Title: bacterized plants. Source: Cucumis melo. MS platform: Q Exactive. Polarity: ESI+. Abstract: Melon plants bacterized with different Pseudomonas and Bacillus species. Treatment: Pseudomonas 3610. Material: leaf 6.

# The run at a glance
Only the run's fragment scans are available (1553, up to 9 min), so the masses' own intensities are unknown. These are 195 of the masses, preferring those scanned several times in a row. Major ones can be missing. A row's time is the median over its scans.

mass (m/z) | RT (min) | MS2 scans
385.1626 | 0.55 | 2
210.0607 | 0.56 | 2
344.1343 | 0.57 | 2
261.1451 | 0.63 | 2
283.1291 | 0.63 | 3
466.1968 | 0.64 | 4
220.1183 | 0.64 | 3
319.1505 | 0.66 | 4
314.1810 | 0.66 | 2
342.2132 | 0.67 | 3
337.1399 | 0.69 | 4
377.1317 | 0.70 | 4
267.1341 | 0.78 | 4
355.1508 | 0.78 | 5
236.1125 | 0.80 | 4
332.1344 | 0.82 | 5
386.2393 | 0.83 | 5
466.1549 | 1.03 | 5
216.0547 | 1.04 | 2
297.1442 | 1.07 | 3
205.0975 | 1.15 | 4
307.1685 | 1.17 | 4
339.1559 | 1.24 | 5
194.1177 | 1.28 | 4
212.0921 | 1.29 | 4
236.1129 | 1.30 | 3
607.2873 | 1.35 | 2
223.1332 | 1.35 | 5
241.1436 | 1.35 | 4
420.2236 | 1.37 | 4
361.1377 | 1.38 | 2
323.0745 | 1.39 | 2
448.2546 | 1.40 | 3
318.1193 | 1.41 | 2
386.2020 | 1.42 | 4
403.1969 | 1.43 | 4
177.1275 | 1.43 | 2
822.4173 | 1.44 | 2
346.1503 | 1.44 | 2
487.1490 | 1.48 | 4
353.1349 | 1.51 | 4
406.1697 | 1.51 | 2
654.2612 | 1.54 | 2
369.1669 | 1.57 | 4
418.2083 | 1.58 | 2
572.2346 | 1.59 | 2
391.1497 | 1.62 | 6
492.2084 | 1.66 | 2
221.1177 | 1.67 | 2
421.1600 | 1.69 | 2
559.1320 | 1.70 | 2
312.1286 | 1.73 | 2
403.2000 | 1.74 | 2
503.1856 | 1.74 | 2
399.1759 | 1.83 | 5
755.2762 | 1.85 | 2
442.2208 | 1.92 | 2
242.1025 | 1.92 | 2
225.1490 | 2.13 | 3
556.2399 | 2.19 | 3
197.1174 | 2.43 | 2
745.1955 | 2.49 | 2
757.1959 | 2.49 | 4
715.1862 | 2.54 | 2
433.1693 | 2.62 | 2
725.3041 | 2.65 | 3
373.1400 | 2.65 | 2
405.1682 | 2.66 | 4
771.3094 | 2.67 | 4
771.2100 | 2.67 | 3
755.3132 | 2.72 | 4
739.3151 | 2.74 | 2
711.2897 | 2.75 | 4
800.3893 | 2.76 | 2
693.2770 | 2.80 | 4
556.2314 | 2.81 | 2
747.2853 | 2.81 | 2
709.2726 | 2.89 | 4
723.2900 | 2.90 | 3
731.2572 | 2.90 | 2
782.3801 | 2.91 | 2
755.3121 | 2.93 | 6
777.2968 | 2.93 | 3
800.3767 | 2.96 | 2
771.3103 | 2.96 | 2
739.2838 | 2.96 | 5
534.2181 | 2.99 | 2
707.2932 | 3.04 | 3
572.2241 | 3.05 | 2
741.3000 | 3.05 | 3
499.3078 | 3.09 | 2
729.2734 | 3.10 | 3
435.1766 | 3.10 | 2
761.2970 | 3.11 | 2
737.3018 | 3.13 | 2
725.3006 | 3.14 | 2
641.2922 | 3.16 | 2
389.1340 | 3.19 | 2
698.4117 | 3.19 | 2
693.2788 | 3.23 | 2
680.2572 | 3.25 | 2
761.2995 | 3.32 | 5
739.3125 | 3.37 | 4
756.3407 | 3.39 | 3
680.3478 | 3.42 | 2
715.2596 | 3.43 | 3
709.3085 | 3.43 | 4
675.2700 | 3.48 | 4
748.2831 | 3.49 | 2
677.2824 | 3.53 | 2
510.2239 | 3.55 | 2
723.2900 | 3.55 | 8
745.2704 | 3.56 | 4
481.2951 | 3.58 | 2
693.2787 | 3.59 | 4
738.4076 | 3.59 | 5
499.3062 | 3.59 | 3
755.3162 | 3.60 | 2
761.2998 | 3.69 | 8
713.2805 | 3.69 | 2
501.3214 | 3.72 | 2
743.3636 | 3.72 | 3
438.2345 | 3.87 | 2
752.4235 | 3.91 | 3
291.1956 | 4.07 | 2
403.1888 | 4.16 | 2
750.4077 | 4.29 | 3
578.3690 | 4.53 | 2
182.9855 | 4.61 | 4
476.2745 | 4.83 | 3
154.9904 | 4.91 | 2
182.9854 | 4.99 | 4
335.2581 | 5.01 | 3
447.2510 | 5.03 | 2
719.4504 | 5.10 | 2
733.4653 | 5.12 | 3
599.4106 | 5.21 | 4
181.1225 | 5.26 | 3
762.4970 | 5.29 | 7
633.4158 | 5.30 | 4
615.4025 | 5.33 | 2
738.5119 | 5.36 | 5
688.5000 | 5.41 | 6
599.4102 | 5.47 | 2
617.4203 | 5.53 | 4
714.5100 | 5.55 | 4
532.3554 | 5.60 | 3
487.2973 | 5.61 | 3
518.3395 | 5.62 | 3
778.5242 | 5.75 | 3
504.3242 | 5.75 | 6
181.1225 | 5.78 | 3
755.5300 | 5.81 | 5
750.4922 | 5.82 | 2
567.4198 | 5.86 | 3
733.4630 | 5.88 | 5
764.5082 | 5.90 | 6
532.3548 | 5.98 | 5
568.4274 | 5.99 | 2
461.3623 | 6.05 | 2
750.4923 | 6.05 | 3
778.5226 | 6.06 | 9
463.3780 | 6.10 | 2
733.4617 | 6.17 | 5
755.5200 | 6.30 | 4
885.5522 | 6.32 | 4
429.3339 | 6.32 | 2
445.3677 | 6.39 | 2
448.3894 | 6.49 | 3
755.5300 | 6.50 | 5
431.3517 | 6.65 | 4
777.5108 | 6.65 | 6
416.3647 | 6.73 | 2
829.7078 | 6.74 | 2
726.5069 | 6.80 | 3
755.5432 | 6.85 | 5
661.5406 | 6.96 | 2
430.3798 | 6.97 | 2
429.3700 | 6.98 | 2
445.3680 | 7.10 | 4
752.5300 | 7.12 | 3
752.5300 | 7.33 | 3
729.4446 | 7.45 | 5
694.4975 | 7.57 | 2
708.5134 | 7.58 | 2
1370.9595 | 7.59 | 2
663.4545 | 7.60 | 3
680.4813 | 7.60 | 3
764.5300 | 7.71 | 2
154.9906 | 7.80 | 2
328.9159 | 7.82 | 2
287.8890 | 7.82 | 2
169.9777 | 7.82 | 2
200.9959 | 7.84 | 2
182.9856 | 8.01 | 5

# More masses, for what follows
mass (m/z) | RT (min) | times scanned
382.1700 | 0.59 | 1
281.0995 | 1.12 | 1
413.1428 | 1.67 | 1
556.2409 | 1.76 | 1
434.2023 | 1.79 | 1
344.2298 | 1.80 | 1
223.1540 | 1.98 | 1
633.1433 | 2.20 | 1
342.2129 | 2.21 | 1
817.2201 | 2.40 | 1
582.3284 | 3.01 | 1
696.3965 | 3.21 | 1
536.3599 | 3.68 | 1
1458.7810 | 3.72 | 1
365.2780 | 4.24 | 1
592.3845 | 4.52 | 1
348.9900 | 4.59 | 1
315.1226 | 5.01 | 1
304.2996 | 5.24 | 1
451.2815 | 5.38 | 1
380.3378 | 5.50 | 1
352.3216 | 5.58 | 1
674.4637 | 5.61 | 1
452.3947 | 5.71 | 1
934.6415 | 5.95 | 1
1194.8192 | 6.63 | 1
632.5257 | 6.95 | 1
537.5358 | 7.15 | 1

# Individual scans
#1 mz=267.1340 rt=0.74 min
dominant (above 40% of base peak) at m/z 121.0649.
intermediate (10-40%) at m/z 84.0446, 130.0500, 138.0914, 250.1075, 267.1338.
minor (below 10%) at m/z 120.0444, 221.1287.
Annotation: Likely gamma-glutamyltyramine, NC(CCC(=O)NCCc1ccc(O)cc1)C(=O)O (C13H18N2O4, [M+H]+). Estimated probability 0.72.
Assigned peaks: 84.0446 = C4H6NO+; 120.0444 = C7H6NO+; 121.0649 = C8H9O+ (piece *CCc1ccc(O)cc1); 130.0500 = C5H8NO3+ (piece *C(=O)CCC(N)C(=O)O); 138.0914 = C8H12NO+ (piece *NCCc1ccc(O)cc1); 221.1287 = C12H17N2O2+; 250.1075 = C13H16NO4+; 267.1338 = C13H19N2O4+ (precursor)
Structure candidates for C13H18N2O4 [M+H]+, most likely first: gamma-glutamyltyramine, NC(CCC(=O)NCCc1ccc(O)cc1)C(=O)O 72%; NC(=O)CCC(NCCc1ccc(O)cc1)C(=O)O 3%; none of these 25%

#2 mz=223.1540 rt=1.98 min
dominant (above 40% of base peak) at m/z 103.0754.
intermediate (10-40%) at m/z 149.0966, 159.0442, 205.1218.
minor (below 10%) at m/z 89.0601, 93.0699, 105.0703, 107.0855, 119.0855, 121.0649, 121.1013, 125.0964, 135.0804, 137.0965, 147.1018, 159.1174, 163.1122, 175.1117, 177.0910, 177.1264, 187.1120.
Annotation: Likely Tetraglyme, COCCOCCOCCOCCOC or a close isomer (C10H22O5, [M+H]+). Estimated probability 0.75.
Assigned peaks: 89.0601 = C4H9O2+; 93.0699 = C7H9+; 103.0754 = C5H11O2+; 107.0855 = C8H11+; 119.0855 = C9H11+; 121.0649 = C8H9O+; 121.1013 = C9H13+; 135.0804 = C9H11O+; 147.1018 = C7H15O3+
Structure candidates for C10H22O5 [M+H]+, most likely first: Tetraglyme, COCCOCCOCCOCCOC 49%; none of these 51%

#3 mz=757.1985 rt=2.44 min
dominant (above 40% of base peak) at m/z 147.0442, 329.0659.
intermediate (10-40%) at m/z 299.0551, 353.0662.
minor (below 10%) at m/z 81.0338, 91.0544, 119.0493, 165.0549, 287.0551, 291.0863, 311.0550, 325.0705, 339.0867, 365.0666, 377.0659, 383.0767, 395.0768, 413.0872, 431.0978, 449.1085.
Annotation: Isoorientin 2''-[p-coumaroyl-(->6)-glucoside], O=C(C=Cc1ccc(O)cc1)OCC1OC(OC2C(c3c(O)cc4oc(-c5ccc(O)c(O)c5)cc(=O)c4c3O)OC(CO)C(O)C2O)C(O)C(O)C1O or a close isomer (C36H36O18, [M+H]+). Estimated probability 0.99. Class: Flavonoids.
Assigned peaks: 119.0493 = C8H7O+; 147.0442 = C9H7O2+; 291.0863 = C15H15O6+; 299.0551 = C16H11O6+; 325.0705 = C18H13O6+; 329.0659 = C17H13O7+; 353.0662 = C19H13O7+; 383.0767 = C20H15O8+; 395.0768 = C21H15O8+; 413.0872 = C21H17O9+; 431.0978 = C21H19O10+; 449.1085 = C21H21O11+
Structure candidates for C36H36O18 [M+H]+, most likely first: Isoorientin 2''-[p-coumaroyl-(->6)-glucoside], O=C(C=Cc1ccc(O)cc1)OCC1OC(OC2C(c3c(O)cc4oc(-c5ccc(O)c(O)c5)cc(=O)c4c3O)OC(CO)C(O)C2O)C(O)C(O)C1O 10%; O=C(C=Cc1ccc(O)cc1)OCC1OC(Oc2cc3oc(-c4ccc(O)c(O)c4)cc(=O)c3c(O)c2C2OC(CO)C(O)C(O)C2O)C(O)C(O)C1O (in silico) 7%; none of these 83%

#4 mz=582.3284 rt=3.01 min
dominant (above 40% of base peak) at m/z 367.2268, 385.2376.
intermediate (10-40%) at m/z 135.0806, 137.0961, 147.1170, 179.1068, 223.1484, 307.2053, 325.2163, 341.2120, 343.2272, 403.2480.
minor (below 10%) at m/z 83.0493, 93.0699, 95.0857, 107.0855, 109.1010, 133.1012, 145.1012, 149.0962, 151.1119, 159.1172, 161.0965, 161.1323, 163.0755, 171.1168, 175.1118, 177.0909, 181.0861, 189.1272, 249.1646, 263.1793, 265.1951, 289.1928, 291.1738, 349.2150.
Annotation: [M+NH4]+ of C30H44O10; a weak lead is CC(=O)C1C(O)CC2(C)C3CC=C4C(CC(OC5OC(CO)C(O)C(O)C5O)C(=O)C4(C)C)C3(C)C(=O)CC12C or something close to it. Estimated probability 0.51. Class: Steroids and steroid derivatives.
Assigned peaks: 83.0493 = C5H7O+; 93.0699 = C7H9+; 95.0857 = C7H11+; 107.0855 = C8H11+; 109.1010 = C8H13+; 133.1012 = C10H13+; 135.0806 = C9H11O+; 137.0961 = C9H13O+; 145.1012 = C11H13+; 147.1170 = C11H15+; 149.0962 = C10H13O+; 151.1119 = C10H15O+; 161.0965 = C11H13O+; 163.0755 = C10H11O2+; 171.1168 = C13H15+; 175.1118 = C12H15O+; 177.0909 = C11H13O2+; 179.1068 = C11H15O2+; 181.0861 = C10H13O3+; 189.1272 = C13H17O+; 223.1484 = C17H19+; 249.1646 = C19H21+; 265.1951 = C20H25+; 291.1738 = C21H23O+; 307.2053 = C22H27O+; 325.2163 = C22H29O2+; 341.2120 = C22H29O3+; 343.2272 = C22H31O3+; 385.2376 = C24H33O4+; 403.2480 = C24H35O5+
Structure candidates for C30H44O10 [M+NH4]+, most likely first: CC(=O)C1C(O)CC2(C)C3CC=C4C(CC(OC5OC(CO)C(O)C(O)C5O)C(=O)C4(C)C)C3(C)C(=O)CC12C 39%; none of these 61%

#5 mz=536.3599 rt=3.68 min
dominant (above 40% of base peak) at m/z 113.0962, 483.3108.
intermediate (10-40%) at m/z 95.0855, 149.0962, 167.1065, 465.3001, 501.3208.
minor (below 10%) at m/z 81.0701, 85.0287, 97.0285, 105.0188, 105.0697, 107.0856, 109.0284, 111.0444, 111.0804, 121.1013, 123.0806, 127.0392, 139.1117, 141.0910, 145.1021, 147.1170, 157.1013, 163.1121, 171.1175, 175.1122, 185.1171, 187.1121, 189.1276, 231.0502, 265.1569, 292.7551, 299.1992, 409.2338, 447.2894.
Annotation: [M+NH4]+ of C30H46O7; best candidate, uncertain: Cucurbitacin R, CC(C)(O)CCC(=O)C(C)(O)C1C(O)CC2(C)C3CC=C4C(CC(O)C(=O)C4(C)C)C3(C)C(=O)CC12C. Estimated probability 0.55. Class: Steroids and steroid derivatives.
Assigned peaks: 95.0855 = C7H11+; 111.0444 = C6H7O2+; 113.0962 = C7H13O+; 123.0806 = C8H11O+; 127.0392 = C6H7O3+; 141.0910 = C8H13O2+; 149.0962 = C10H13O+; 163.1121 = C11H15O+; 167.1065 = C10H15O2+; 185.1171 = C10H17O3+; 189.1276 = C13H17O+; 447.2894 = C30H39O3+; 465.3001 = C30H41O4+; 483.3108 = C30H43O5+; 501.3208 = C30H45O6+
Structure candidates for C30H46O7 [M+NH4]+, most likely first: Cucurbitacin R, CC(C)(O)CCC(=O)C(C)(O)C1C(O)CC2(C)C3CC=C4C(CC(O)C(=O)C4(C)C)C3(C)C(=O)CC12C 55%; none of these 45%

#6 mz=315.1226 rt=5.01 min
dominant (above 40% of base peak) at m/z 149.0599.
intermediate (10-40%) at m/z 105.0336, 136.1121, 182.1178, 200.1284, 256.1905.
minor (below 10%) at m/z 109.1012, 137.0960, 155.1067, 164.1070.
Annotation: Likely Diethylene glycol dibenzoate, O=C(OCCOCCOC(=O)c1ccccc1)c1ccccc1 (C18H18O5, [M+H]+). Estimated probability 0.84.
Assigned peaks: 105.0336 = C7H5O+ benzoyl; 149.0599 = C9H9O2+ (piece *CCOC(=O)c1ccccc1)
Structure candidates for C18H18O5 [M+H]+, most likely first: Diethylene glycol dibenzoate, O=C(OCCOCCOC(=O)c1ccccc1)c1ccccc1 84%; none of these 16%

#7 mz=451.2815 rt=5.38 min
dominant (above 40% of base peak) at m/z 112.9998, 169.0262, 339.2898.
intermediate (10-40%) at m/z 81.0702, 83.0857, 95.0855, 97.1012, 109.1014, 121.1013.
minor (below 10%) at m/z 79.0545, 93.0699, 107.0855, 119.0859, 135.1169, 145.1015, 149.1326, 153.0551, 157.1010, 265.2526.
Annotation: [M+H]+ of C22H43O7P; a weak lead is CCCCCCCCC=CCCCCCCCC(=O)OCC(O)COP(=O)(O)OC or something close to it. Estimated probability 0.62. Class: Glycerophospholipids.
Assigned peaks: 81.0702 = C6H9+; 83.0857 = C6H11+; 95.0855 = C7H11+; 97.1012 = C7H13+; 107.0855 = C8H11+; 109.1014 = C8H13+; 112.9998 = CH6O4P+; 121.1013 = C9H13+; 135.1169 = C10H15+; 169.0262 = C4H10O5P+; 339.2898 = C21H39O3+

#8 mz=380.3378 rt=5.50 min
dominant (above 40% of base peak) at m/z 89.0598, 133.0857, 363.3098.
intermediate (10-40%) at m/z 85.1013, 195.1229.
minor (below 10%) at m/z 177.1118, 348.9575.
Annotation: Likely 3,6,9,12-Tetraoxatetracosan-1-ol, CCCCCCCCCCCCOCCOCCOCCOCCO or a close isomer (C20H42O5, [M+NH4]+). Estimated probability 0.82. Class: Organooxygen compounds.
Assigned peaks: 85.1013 = C6H13+; 195.1229 = C8H19O5+; 363.3098 = C20H43O5+

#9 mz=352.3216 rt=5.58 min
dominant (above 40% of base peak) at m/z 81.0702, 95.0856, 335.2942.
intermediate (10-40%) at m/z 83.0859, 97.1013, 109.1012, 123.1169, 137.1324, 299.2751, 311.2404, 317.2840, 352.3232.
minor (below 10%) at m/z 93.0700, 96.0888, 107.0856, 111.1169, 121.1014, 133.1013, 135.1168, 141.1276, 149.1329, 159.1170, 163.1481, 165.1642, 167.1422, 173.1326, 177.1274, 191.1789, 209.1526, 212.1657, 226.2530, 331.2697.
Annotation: Tentatively the lipid FA 22:3 (C22H38O2, [M+NH4]+). Estimated probability 0.54.
Assigned peaks: 81.0702 = C6H9+; 83.0859 = C6H11+; 93.0700 = C7H9+; 95.0856 = C7H11+; 97.1013 = C7H13+; 107.0856 = C8H11+; 109.1012 = C8H13+; 121.1014 = C9H13+; 123.1169 = C9H15+; 133.1013 = C10H13+; 137.1324 = C10H17+; 141.1276 = C9H17O+; 149.1329 = C11H17+; 159.1170 = C12H15+; 167.1422 = C11H19O+; 173.1326 = C13H17+; 177.1274 = C12H17O+; 317.2840 = C22H37O+; 335.2942 = C22H39O2+; 352.3232 = C22H42NO2+ (precursor)

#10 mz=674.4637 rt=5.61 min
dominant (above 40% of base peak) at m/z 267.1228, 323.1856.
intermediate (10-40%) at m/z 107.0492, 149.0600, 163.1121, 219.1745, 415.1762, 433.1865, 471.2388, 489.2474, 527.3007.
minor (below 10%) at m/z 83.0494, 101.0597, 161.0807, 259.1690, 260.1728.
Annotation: Likely CC(C)(C)c1cc(CCC(=O)OCC(CO)(CO)COC(=O)CCc2cc(C(C)(C)C)c(O)c(C(C)(C)C)c2)cc(C(C)(C)C)c1O (C39H60O8, [M+NH4]+). Estimated probability 0.77. Class: Benzene and substituted derivatives.
Assigned peaks: 83.0494 = C5H7O+; 107.0492 = C7H7O+ hydroxybenzyl; 149.0600 = C9H9O2+; 163.1121 = C11H15O+; 219.1745 = C15H23O+ (piece *Cc1cc(C(C)(C)C)c(O)c(C(C)(C)C)c1); 267.1228 = C14H19O5+; 323.1856 = C18H27O5+; 433.1865 = C23H29O8+; 489.2474 = C27H37O8+
Structure candidates for C39H60O8 [M+NH4]+, most likely first: CC(C)(C)c1cc(CCC(=O)OCC(CO)(CO)COC(=O)CCc2cc(C(C)(C)C)c(O)c(C(C)(C)C)c2)cc(C(C)(C)C)c1O 77%; none of these 23%

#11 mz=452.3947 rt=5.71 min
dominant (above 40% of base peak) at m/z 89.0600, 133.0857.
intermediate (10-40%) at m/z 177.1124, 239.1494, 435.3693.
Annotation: Likely CCCCCCCCCCCCCCOCCOCCOCCOCCOCCO or a close isomer (C24H50O6, [M+NH4]+). Estimated probability 0.74.
Assigned peaks: 239.1494 = C10H23O6+; 435.3693 = C24H51O6+

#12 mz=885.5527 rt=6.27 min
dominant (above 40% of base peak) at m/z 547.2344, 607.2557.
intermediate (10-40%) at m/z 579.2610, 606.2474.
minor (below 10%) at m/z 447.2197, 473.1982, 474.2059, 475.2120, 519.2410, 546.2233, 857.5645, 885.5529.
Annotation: [M+H]+ of C55H72N4O6; a weak lead is Pheophytin-b, C=Cc1c(C)c2cc3nc(c4c5[nH]c(cc6nc(cc1[nH]2)C(C=O)=C6CC)c(C)c5C(=O)C4C(=O)OC)C(CCC(=O)OCC=C(C)CCCC(C)CCCC(C)CCCC(C)C)C3C or something close to it. Estimated probability 0.67. Class: Tetrapyrroles and derivatives.
Assigned peaks: 547.2344 = C33H31N4O4+; 579.2610 = C34H35N4O5+; 606.2474 = C35H34N4O6+•; 607.2557 = C35H35N4O6+; 885.5529 = C55H73N4O6+ (precursor)

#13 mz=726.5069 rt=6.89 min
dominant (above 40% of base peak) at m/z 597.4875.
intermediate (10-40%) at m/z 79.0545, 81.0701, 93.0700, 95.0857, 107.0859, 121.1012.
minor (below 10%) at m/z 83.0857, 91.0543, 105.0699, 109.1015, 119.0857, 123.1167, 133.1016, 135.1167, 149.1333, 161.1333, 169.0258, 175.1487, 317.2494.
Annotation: [M+NH4]+ of C40H69O8P; a weak lead is CCC=CCC=CCC=CCCCCCCCC(=O)OC(COC(=O)CCCCCCCC=CCC=CCCCCC)COP(=O)(O)OC or something close to it. Estimated probability 0.66. Class: Glycerophospholipids.
Assigned peaks: 79.0545 = C6H7+; 81.0701 = C6H9+; 91.0543 = C7H7+; 93.0700 = C7H9+; 95.0857 = C7H11+; 107.0859 = C8H11+; 109.1015 = C8H13+; 121.1012 = C9H13+; 169.0258 = C4H10O5P+

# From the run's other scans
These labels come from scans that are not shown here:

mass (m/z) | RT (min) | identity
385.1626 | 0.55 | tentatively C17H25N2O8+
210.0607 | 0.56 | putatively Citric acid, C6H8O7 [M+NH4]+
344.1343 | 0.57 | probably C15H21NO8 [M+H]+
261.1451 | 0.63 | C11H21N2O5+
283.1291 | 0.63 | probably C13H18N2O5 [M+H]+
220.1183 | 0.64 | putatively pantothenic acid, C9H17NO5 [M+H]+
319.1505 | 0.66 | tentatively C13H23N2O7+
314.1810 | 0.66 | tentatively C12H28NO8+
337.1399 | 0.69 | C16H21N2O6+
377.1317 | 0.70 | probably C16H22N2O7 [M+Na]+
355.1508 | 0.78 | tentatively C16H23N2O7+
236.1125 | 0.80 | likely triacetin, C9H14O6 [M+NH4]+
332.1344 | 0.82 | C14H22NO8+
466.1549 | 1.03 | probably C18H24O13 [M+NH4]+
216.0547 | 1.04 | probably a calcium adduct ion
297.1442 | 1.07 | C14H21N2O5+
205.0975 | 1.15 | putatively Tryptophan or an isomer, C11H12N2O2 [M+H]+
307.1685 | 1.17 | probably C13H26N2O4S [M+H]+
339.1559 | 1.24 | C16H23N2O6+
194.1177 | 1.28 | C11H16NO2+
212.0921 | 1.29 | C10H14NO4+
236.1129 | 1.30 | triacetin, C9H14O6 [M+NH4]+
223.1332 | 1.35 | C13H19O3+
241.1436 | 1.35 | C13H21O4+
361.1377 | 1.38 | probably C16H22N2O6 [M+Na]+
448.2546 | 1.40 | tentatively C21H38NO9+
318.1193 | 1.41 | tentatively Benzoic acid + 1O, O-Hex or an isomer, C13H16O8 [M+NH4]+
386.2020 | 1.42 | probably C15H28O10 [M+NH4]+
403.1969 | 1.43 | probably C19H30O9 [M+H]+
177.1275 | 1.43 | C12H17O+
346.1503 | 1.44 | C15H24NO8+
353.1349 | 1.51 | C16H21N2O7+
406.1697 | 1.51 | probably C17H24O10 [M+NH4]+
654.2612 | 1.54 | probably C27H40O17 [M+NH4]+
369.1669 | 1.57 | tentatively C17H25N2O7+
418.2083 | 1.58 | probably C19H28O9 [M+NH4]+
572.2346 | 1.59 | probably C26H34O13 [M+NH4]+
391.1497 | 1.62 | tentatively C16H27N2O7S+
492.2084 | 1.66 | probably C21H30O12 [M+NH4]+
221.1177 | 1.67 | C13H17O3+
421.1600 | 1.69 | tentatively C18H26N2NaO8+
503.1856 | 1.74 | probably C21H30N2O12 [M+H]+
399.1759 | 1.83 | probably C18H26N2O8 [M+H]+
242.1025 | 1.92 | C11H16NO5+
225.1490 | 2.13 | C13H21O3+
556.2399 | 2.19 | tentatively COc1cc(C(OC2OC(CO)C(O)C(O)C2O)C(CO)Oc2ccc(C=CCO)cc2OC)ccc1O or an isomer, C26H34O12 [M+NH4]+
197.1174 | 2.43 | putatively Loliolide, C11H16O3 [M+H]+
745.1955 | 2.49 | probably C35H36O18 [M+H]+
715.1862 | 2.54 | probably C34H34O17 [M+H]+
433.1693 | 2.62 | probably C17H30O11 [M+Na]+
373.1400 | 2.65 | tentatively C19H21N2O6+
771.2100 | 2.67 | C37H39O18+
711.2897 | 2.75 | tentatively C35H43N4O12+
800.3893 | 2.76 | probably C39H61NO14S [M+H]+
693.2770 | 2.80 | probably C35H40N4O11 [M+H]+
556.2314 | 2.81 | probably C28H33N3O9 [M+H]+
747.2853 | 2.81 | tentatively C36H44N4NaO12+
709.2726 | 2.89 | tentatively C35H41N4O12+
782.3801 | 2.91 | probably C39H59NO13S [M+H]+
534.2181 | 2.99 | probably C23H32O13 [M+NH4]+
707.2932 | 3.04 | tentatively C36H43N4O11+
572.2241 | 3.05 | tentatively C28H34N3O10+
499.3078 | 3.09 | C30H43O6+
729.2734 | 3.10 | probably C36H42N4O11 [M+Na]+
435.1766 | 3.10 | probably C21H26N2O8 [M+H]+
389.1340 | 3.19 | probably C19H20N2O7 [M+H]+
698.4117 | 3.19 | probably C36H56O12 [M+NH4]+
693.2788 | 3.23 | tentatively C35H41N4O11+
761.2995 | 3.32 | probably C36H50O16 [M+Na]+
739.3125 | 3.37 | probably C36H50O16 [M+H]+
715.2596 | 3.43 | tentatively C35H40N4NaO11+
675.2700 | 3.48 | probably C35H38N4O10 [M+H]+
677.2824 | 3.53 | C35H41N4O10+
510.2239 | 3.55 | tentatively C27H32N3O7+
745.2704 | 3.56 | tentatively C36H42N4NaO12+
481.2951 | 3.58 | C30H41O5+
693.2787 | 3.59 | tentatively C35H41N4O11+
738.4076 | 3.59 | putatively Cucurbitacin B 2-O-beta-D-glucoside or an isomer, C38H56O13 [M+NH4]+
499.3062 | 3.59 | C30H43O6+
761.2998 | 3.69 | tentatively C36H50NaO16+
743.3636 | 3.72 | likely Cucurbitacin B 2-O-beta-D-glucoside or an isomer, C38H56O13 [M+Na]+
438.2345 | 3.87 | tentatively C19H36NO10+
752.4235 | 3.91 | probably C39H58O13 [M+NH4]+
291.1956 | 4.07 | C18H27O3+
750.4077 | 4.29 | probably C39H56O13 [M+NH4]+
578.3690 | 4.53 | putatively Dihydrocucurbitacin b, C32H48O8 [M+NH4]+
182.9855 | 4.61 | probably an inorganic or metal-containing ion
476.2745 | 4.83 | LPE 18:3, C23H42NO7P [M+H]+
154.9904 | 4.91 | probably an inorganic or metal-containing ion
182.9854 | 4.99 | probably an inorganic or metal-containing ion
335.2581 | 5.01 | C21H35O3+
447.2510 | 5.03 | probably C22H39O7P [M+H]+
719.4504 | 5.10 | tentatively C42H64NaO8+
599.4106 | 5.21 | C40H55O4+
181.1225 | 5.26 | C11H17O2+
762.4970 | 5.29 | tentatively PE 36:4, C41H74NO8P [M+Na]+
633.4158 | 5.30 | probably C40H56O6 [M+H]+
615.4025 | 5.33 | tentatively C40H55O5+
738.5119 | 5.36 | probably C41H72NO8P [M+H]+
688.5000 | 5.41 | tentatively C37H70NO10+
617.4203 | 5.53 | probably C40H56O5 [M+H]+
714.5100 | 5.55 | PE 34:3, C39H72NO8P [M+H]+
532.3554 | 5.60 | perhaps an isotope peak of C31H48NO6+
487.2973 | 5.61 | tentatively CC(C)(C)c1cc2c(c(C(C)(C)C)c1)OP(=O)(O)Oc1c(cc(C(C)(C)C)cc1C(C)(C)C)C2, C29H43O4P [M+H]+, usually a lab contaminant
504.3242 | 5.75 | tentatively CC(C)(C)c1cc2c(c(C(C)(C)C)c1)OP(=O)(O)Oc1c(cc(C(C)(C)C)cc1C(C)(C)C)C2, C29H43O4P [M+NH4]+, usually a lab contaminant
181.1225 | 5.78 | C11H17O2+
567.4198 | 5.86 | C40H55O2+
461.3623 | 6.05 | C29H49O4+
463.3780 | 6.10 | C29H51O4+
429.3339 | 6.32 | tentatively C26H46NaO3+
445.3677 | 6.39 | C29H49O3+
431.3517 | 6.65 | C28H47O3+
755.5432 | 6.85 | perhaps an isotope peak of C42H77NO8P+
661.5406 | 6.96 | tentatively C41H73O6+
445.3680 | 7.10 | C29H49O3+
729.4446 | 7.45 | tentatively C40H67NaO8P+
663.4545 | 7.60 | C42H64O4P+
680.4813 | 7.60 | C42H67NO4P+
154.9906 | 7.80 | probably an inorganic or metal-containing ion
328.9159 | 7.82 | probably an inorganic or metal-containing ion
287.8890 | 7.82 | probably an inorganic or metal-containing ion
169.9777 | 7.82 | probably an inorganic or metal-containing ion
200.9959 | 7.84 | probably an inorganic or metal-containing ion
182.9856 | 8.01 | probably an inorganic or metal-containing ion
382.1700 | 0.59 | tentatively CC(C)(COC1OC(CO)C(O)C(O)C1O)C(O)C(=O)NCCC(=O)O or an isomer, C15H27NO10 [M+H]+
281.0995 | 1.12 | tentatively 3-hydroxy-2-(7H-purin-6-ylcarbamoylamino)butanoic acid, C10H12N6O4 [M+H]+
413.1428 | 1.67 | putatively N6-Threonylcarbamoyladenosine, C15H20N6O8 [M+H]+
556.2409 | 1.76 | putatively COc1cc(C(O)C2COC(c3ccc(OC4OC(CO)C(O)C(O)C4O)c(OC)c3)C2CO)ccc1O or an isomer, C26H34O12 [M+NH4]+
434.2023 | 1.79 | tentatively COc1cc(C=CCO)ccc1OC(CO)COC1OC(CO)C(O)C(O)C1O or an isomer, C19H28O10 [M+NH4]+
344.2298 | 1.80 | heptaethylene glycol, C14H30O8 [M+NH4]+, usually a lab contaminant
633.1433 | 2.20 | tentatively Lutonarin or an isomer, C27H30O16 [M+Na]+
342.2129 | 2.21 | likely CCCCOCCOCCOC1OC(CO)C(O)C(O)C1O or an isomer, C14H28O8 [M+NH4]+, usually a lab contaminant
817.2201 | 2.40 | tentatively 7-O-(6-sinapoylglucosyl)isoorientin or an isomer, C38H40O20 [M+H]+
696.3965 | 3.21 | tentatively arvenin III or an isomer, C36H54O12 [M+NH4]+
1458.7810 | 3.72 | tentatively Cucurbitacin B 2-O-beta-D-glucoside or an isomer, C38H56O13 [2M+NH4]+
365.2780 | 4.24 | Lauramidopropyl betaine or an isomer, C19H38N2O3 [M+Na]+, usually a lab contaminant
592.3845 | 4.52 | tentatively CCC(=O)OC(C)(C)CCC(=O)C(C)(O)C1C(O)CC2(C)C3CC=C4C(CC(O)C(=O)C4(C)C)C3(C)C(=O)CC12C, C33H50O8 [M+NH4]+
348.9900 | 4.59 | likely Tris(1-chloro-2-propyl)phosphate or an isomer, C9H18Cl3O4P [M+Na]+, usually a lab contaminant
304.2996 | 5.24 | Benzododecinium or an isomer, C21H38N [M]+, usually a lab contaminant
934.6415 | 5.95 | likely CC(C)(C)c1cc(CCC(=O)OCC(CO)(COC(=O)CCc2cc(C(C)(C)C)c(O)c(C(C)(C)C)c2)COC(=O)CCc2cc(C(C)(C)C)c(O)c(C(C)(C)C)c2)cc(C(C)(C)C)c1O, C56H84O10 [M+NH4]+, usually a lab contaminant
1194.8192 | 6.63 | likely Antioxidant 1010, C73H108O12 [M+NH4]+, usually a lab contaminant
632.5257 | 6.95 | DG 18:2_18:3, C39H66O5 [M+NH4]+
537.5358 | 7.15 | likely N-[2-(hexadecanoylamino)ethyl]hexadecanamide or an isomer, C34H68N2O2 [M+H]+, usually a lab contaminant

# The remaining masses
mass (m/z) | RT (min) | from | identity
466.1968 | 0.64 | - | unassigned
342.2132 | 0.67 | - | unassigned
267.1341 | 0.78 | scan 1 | likely gamma-glutamyltyramine, C13H18N2O4 [M+H]+
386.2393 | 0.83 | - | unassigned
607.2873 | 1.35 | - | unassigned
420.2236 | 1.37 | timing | probably [M+NH4]+ of the molecule that gives 403.1969 (C19H30O9)
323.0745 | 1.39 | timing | probably [M+Na]+ of the molecule that gives 318.1193 (tentatively Benzoic acid + 1O, O-Hex or an isomer)
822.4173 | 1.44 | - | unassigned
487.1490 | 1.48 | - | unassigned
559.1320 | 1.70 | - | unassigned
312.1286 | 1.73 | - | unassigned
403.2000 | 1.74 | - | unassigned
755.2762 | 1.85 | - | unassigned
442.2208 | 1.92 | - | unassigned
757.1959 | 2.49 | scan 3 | Isoorientin 2''-[p-coumaroyl-(->6)-glucoside] or an isomer, C36H36O18 [M+H]+
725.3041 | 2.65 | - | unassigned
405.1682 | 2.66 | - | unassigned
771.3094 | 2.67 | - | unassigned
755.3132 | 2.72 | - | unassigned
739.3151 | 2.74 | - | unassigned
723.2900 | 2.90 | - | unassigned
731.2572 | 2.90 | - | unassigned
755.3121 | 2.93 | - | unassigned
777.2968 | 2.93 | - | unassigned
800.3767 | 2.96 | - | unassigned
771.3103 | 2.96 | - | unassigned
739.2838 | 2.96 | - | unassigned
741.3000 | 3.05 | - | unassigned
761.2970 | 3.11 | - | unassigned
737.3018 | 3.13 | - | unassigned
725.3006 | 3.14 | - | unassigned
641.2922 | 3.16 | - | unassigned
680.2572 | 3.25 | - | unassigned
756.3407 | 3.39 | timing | probably [M+NH4]+ of the molecule that gives 739.3125 (C36H50O16)
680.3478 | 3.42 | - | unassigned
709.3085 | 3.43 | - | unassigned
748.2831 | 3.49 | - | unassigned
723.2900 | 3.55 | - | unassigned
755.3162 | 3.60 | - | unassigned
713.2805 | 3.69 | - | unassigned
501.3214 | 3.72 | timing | probably [M+H-H2O]+ of the molecule that gives 536.3599 (tentatively Cucurbitacin R)
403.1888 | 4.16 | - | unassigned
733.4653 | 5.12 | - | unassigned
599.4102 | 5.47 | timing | probably [M+H-H2O]+ of the molecule that gives 617.4203 (C40H56O5)
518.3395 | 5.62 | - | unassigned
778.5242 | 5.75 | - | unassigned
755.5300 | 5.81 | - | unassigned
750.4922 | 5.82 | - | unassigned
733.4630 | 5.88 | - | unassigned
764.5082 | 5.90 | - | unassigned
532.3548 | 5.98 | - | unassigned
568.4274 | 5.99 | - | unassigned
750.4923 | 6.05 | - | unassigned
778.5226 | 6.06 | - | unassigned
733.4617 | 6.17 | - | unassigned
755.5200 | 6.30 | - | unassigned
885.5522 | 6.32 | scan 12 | tentatively Pheophytin-b or an isomer, C55H72N4O6 [M+H]+
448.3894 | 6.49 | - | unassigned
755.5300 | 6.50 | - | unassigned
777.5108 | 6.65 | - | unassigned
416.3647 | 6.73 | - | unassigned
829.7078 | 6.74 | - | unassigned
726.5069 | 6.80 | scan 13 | tentatively CCC=CCC=CCC=CCCCCCCCC(=O)OC(COC(=O)CCCCCCCC=CCC=CCCCCC)COP(=O)(O)OC or an isomer, C40H69O8P [M+NH4]+
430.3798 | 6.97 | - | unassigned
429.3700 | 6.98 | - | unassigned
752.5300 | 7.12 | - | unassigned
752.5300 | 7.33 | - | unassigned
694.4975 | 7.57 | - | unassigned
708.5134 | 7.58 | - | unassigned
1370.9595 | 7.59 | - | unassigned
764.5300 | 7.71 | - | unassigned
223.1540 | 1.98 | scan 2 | likely Tetraglyme or an isomer, C10H22O5 [M+H]+, usually a lab contaminant
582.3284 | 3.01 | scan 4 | tentatively CC(=O)C1C(O)CC2(C)C3CC=C4C(CC(OC5OC(CO)C(O)C(O)C5O)C(=O)C4(C)C)C3(C)C(=O)CC12C or an isomer, C30H44O10 [M+NH4]+
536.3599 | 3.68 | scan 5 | tentatively Cucurbitacin R, C30H46O7 [M+NH4]+
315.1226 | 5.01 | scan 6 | likely Diethylene glycol dibenzoate, C18H18O5 [M+H]+, usually a lab contaminant
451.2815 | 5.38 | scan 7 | tentatively CCCCCCCCC=CCCCCCCCC(=O)OCC(O)COP(=O)(O)OC or an isomer, C22H43O7P [M+H]+
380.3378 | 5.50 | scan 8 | likely 3,6,9,12-Tetraoxatetracosan-1-ol or an isomer, C20H42O5 [M+NH4]+, usually a lab contaminant
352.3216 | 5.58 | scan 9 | tentatively FA 22:3, C22H38O2 [M+NH4]+
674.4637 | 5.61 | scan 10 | likely CC(C)(C)c1cc(CCC(=O)OCC(CO)(CO)COC(=O)CCc2cc(C(C)(C)C)c(O)c(C(C)(C)C)c2)cc(C(C)(C)C)c1O, C39H60O8 [M+NH4]+, usually a lab contaminant
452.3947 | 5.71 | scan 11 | likely CCCCCCCCCCCCCCOCCOCCOCCOCCOCCO or an isomer, C24H50O6 [M+NH4]+, usually a lab contaminant

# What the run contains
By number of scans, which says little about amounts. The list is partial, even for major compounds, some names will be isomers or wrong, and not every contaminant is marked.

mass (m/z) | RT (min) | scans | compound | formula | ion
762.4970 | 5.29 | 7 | tentatively PE 36:4 | C41H74NO8P | [M+Na]+
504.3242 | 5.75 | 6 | tentatively CC(C)(C)c1cc2c(c(C(C)(C)C)c1)OP(=O)(O)Oc1c(cc(C(C)(C)C)cc1C(C)(C)C)C2, usually a lab contaminant | C29H43O4P | [M+NH4]+
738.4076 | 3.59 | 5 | putatively Cucurbitacin B 2-O-beta-D-glucoside or an isomer | C38H56O13 | [M+NH4]+
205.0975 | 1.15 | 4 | putatively Tryptophan or an isomer | C11H12N2O2 | [M+H]+
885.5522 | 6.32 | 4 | tentatively Pheophytin-b or an isomer | C55H72N4O6 | [M+H]+
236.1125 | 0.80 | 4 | likely triacetin | C9H14O6 | [M+NH4]+
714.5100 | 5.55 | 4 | PE 34:3 | C39H72NO8P | [M+H]+
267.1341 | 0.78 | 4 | likely gamma-glutamyltyramine | C13H18N2O4 | [M+H]+
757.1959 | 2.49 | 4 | Isoorientin 2''-[p-coumaroyl-(->6)-glucoside] or an isomer | C36H36O18 | [M+H]+
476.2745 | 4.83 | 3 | LPE 18:3 | C23H42NO7P | [M+H]+
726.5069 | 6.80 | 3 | tentatively CCC=CCC=CCC=CCCCCCCCC(=O)OC(COC(=O)CCCCCCCC=CCC=CCCCCC)COP(=O)(O)OC or an isomer | C40H69O8P | [M+NH4]+
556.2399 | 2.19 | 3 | tentatively COc1cc(C(OC2OC(CO)C(O)C(O)C2O)C(CO)Oc2ccc(C=CCO)cc2OC)ccc1O or an isomer | C26H34O12 | [M+NH4]+
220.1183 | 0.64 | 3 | putatively pantothenic acid | C9H17NO5 | [M+H]+
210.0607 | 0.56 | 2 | putatively Citric acid | C6H8O7 | [M+NH4]+
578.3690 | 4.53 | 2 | putatively Dihydrocucurbitacin b | C32H48O8 | [M+NH4]+
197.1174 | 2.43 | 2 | putatively Loliolide | C11H16O3 | [M+H]+
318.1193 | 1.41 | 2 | tentatively Benzoic acid + 1O, O-Hex or an isomer | C13H16O8 | [M+NH4]+
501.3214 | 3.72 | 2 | tentatively Cucurbitacin R | C30H46O7 | probably [M+H-H2O]+
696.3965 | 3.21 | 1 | tentatively arvenin III or an isomer | C36H54O12 | [M+NH4]+
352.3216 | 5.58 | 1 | tentatively FA 22:3 | C22H38O2 | [M+NH4]+
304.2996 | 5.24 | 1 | Benzododecinium or an isomer, usually a lab contaminant | C21H38N | [M]+
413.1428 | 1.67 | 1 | putatively N6-Threonylcarbamoyladenosine | C15H20N6O8 | [M+H]+
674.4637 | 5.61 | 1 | likely CC(C)(C)c1cc(CCC(=O)OCC(CO)(CO)COC(=O)CCc2cc(C(C)(C)C)c(O)c(C(C)(C)C)c2)cc(C(C)(C)C)c1O, usually a lab contaminant | C39H60O8 | [M+NH4]+
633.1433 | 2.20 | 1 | tentatively Lutonarin or an isomer | C27H30O16 | [M+Na]+
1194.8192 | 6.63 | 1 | likely Antioxidant 1010, usually a lab contaminant | C73H108O12 | [M+NH4]+
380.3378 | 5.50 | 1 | likely 3,6,9,12-Tetraoxatetracosan-1-ol or an isomer, usually a lab contaminant | C20H42O5 | [M+NH4]+
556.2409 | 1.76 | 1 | putatively COc1cc(C(O)C2COC(c3ccc(OC4OC(CO)C(O)C(O)C4O)c(OC)c3)C2CO)ccc1O or an isomer | C26H34O12 | [M+NH4]+
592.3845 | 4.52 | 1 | tentatively CCC(=O)OC(C)(C)CCC(=O)C(C)(O)C1C(O)CC2(C)C3CC=C4C(CC(O)C(=O)C4(C)C)C3(C)C(=O)CC12C | C33H50O8 | [M+NH4]+
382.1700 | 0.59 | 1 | tentatively CC(C)(COC1OC(CO)C(O)C(O)C1O)C(O)C(=O)NCCC(=O)O or an isomer | C15H27NO10 | [M+H]+
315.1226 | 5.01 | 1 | likely Diethylene glycol dibenzoate, usually a lab contaminant | C18H18O5 | [M+H]+
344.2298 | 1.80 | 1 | heptaethylene glycol, usually a lab contaminant | C14H30O8 | [M+NH4]+
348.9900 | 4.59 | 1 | likely Tris(1-chloro-2-propyl)phosphate or an isomer, usually a lab contaminant | C9H18Cl3O4P | [M+Na]+
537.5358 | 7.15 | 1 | likely N-[2-(hexadecanoylamino)ethyl]hexadecanamide or an isomer, usually a lab contaminant | C34H68N2O2 | [M+H]+
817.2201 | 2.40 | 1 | tentatively 7-O-(6-sinapoylglucosyl)isoorientin or an isomer | C38H40O20 | [M+H]+
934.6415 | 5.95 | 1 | likely CC(C)(C)c1cc(CCC(=O)OCC(CO)(COC(=O)CCc2cc(C(C)(C)C)c(O)c(C(C)(C)C)c2)COC(=O)CCc2cc(C(C)(C)C)c(O)c(C(C)(C)C)c2)cc(C(C)(C)C)c1O, usually a lab contaminant | C56H84O10 | [M+NH4]+
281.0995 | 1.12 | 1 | tentatively 3-hydroxy-2-(7H-purin-6-ylcarbamoylamino)butanoic acid | C10H12N6O4 | [M+H]+
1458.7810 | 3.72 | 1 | tentatively Cucurbitacin B 2-O-beta-D-glucoside or an isomer | C38H56O13 | [2M+NH4]+
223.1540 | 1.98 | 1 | likely Tetraglyme or an isomer, usually a lab contaminant | C10H22O5 | [M+H]+
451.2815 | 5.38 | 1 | tentatively CCCCCCCCC=CCCCCCCCC(=O)OCC(O)COP(=O)(O)OC or an isomer | C22H43O7P | [M+H]+
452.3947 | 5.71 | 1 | likely CCCCCCCCCCCCCCOCCOCCOCCOCCOCCO or an isomer, usually a lab contaminant | C24H50O6 | [M+NH4]+
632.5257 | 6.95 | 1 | DG 18:2_18:3 | C39H66O5 | [M+NH4]+
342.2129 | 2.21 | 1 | likely CCCCOCCOCCOC1OC(CO)C(O)C(O)C1O or an isomer, usually a lab contaminant | C14H28O8 | [M+NH4]+
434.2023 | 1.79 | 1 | tentatively COc1cc(C=CCO)ccc1OC(CO)COC1OC(CO)C(O)C(O)C1O or an isomer | C19H28O10 | [M+NH4]+
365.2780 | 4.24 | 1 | Lauramidopropyl betaine or an isomer, usually a lab contaminant | C19H38N2O3 | [M+Na]+
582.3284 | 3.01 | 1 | tentatively CC(=O)C1C(O)CC2(C)C3CC=C4C(CC(OC5OC(CO)C(O)C(O)C5O)C(=O)C4(C)C)C3(C)C(=O)CC12C or an isomer | C30H44O10 | [M+NH4]+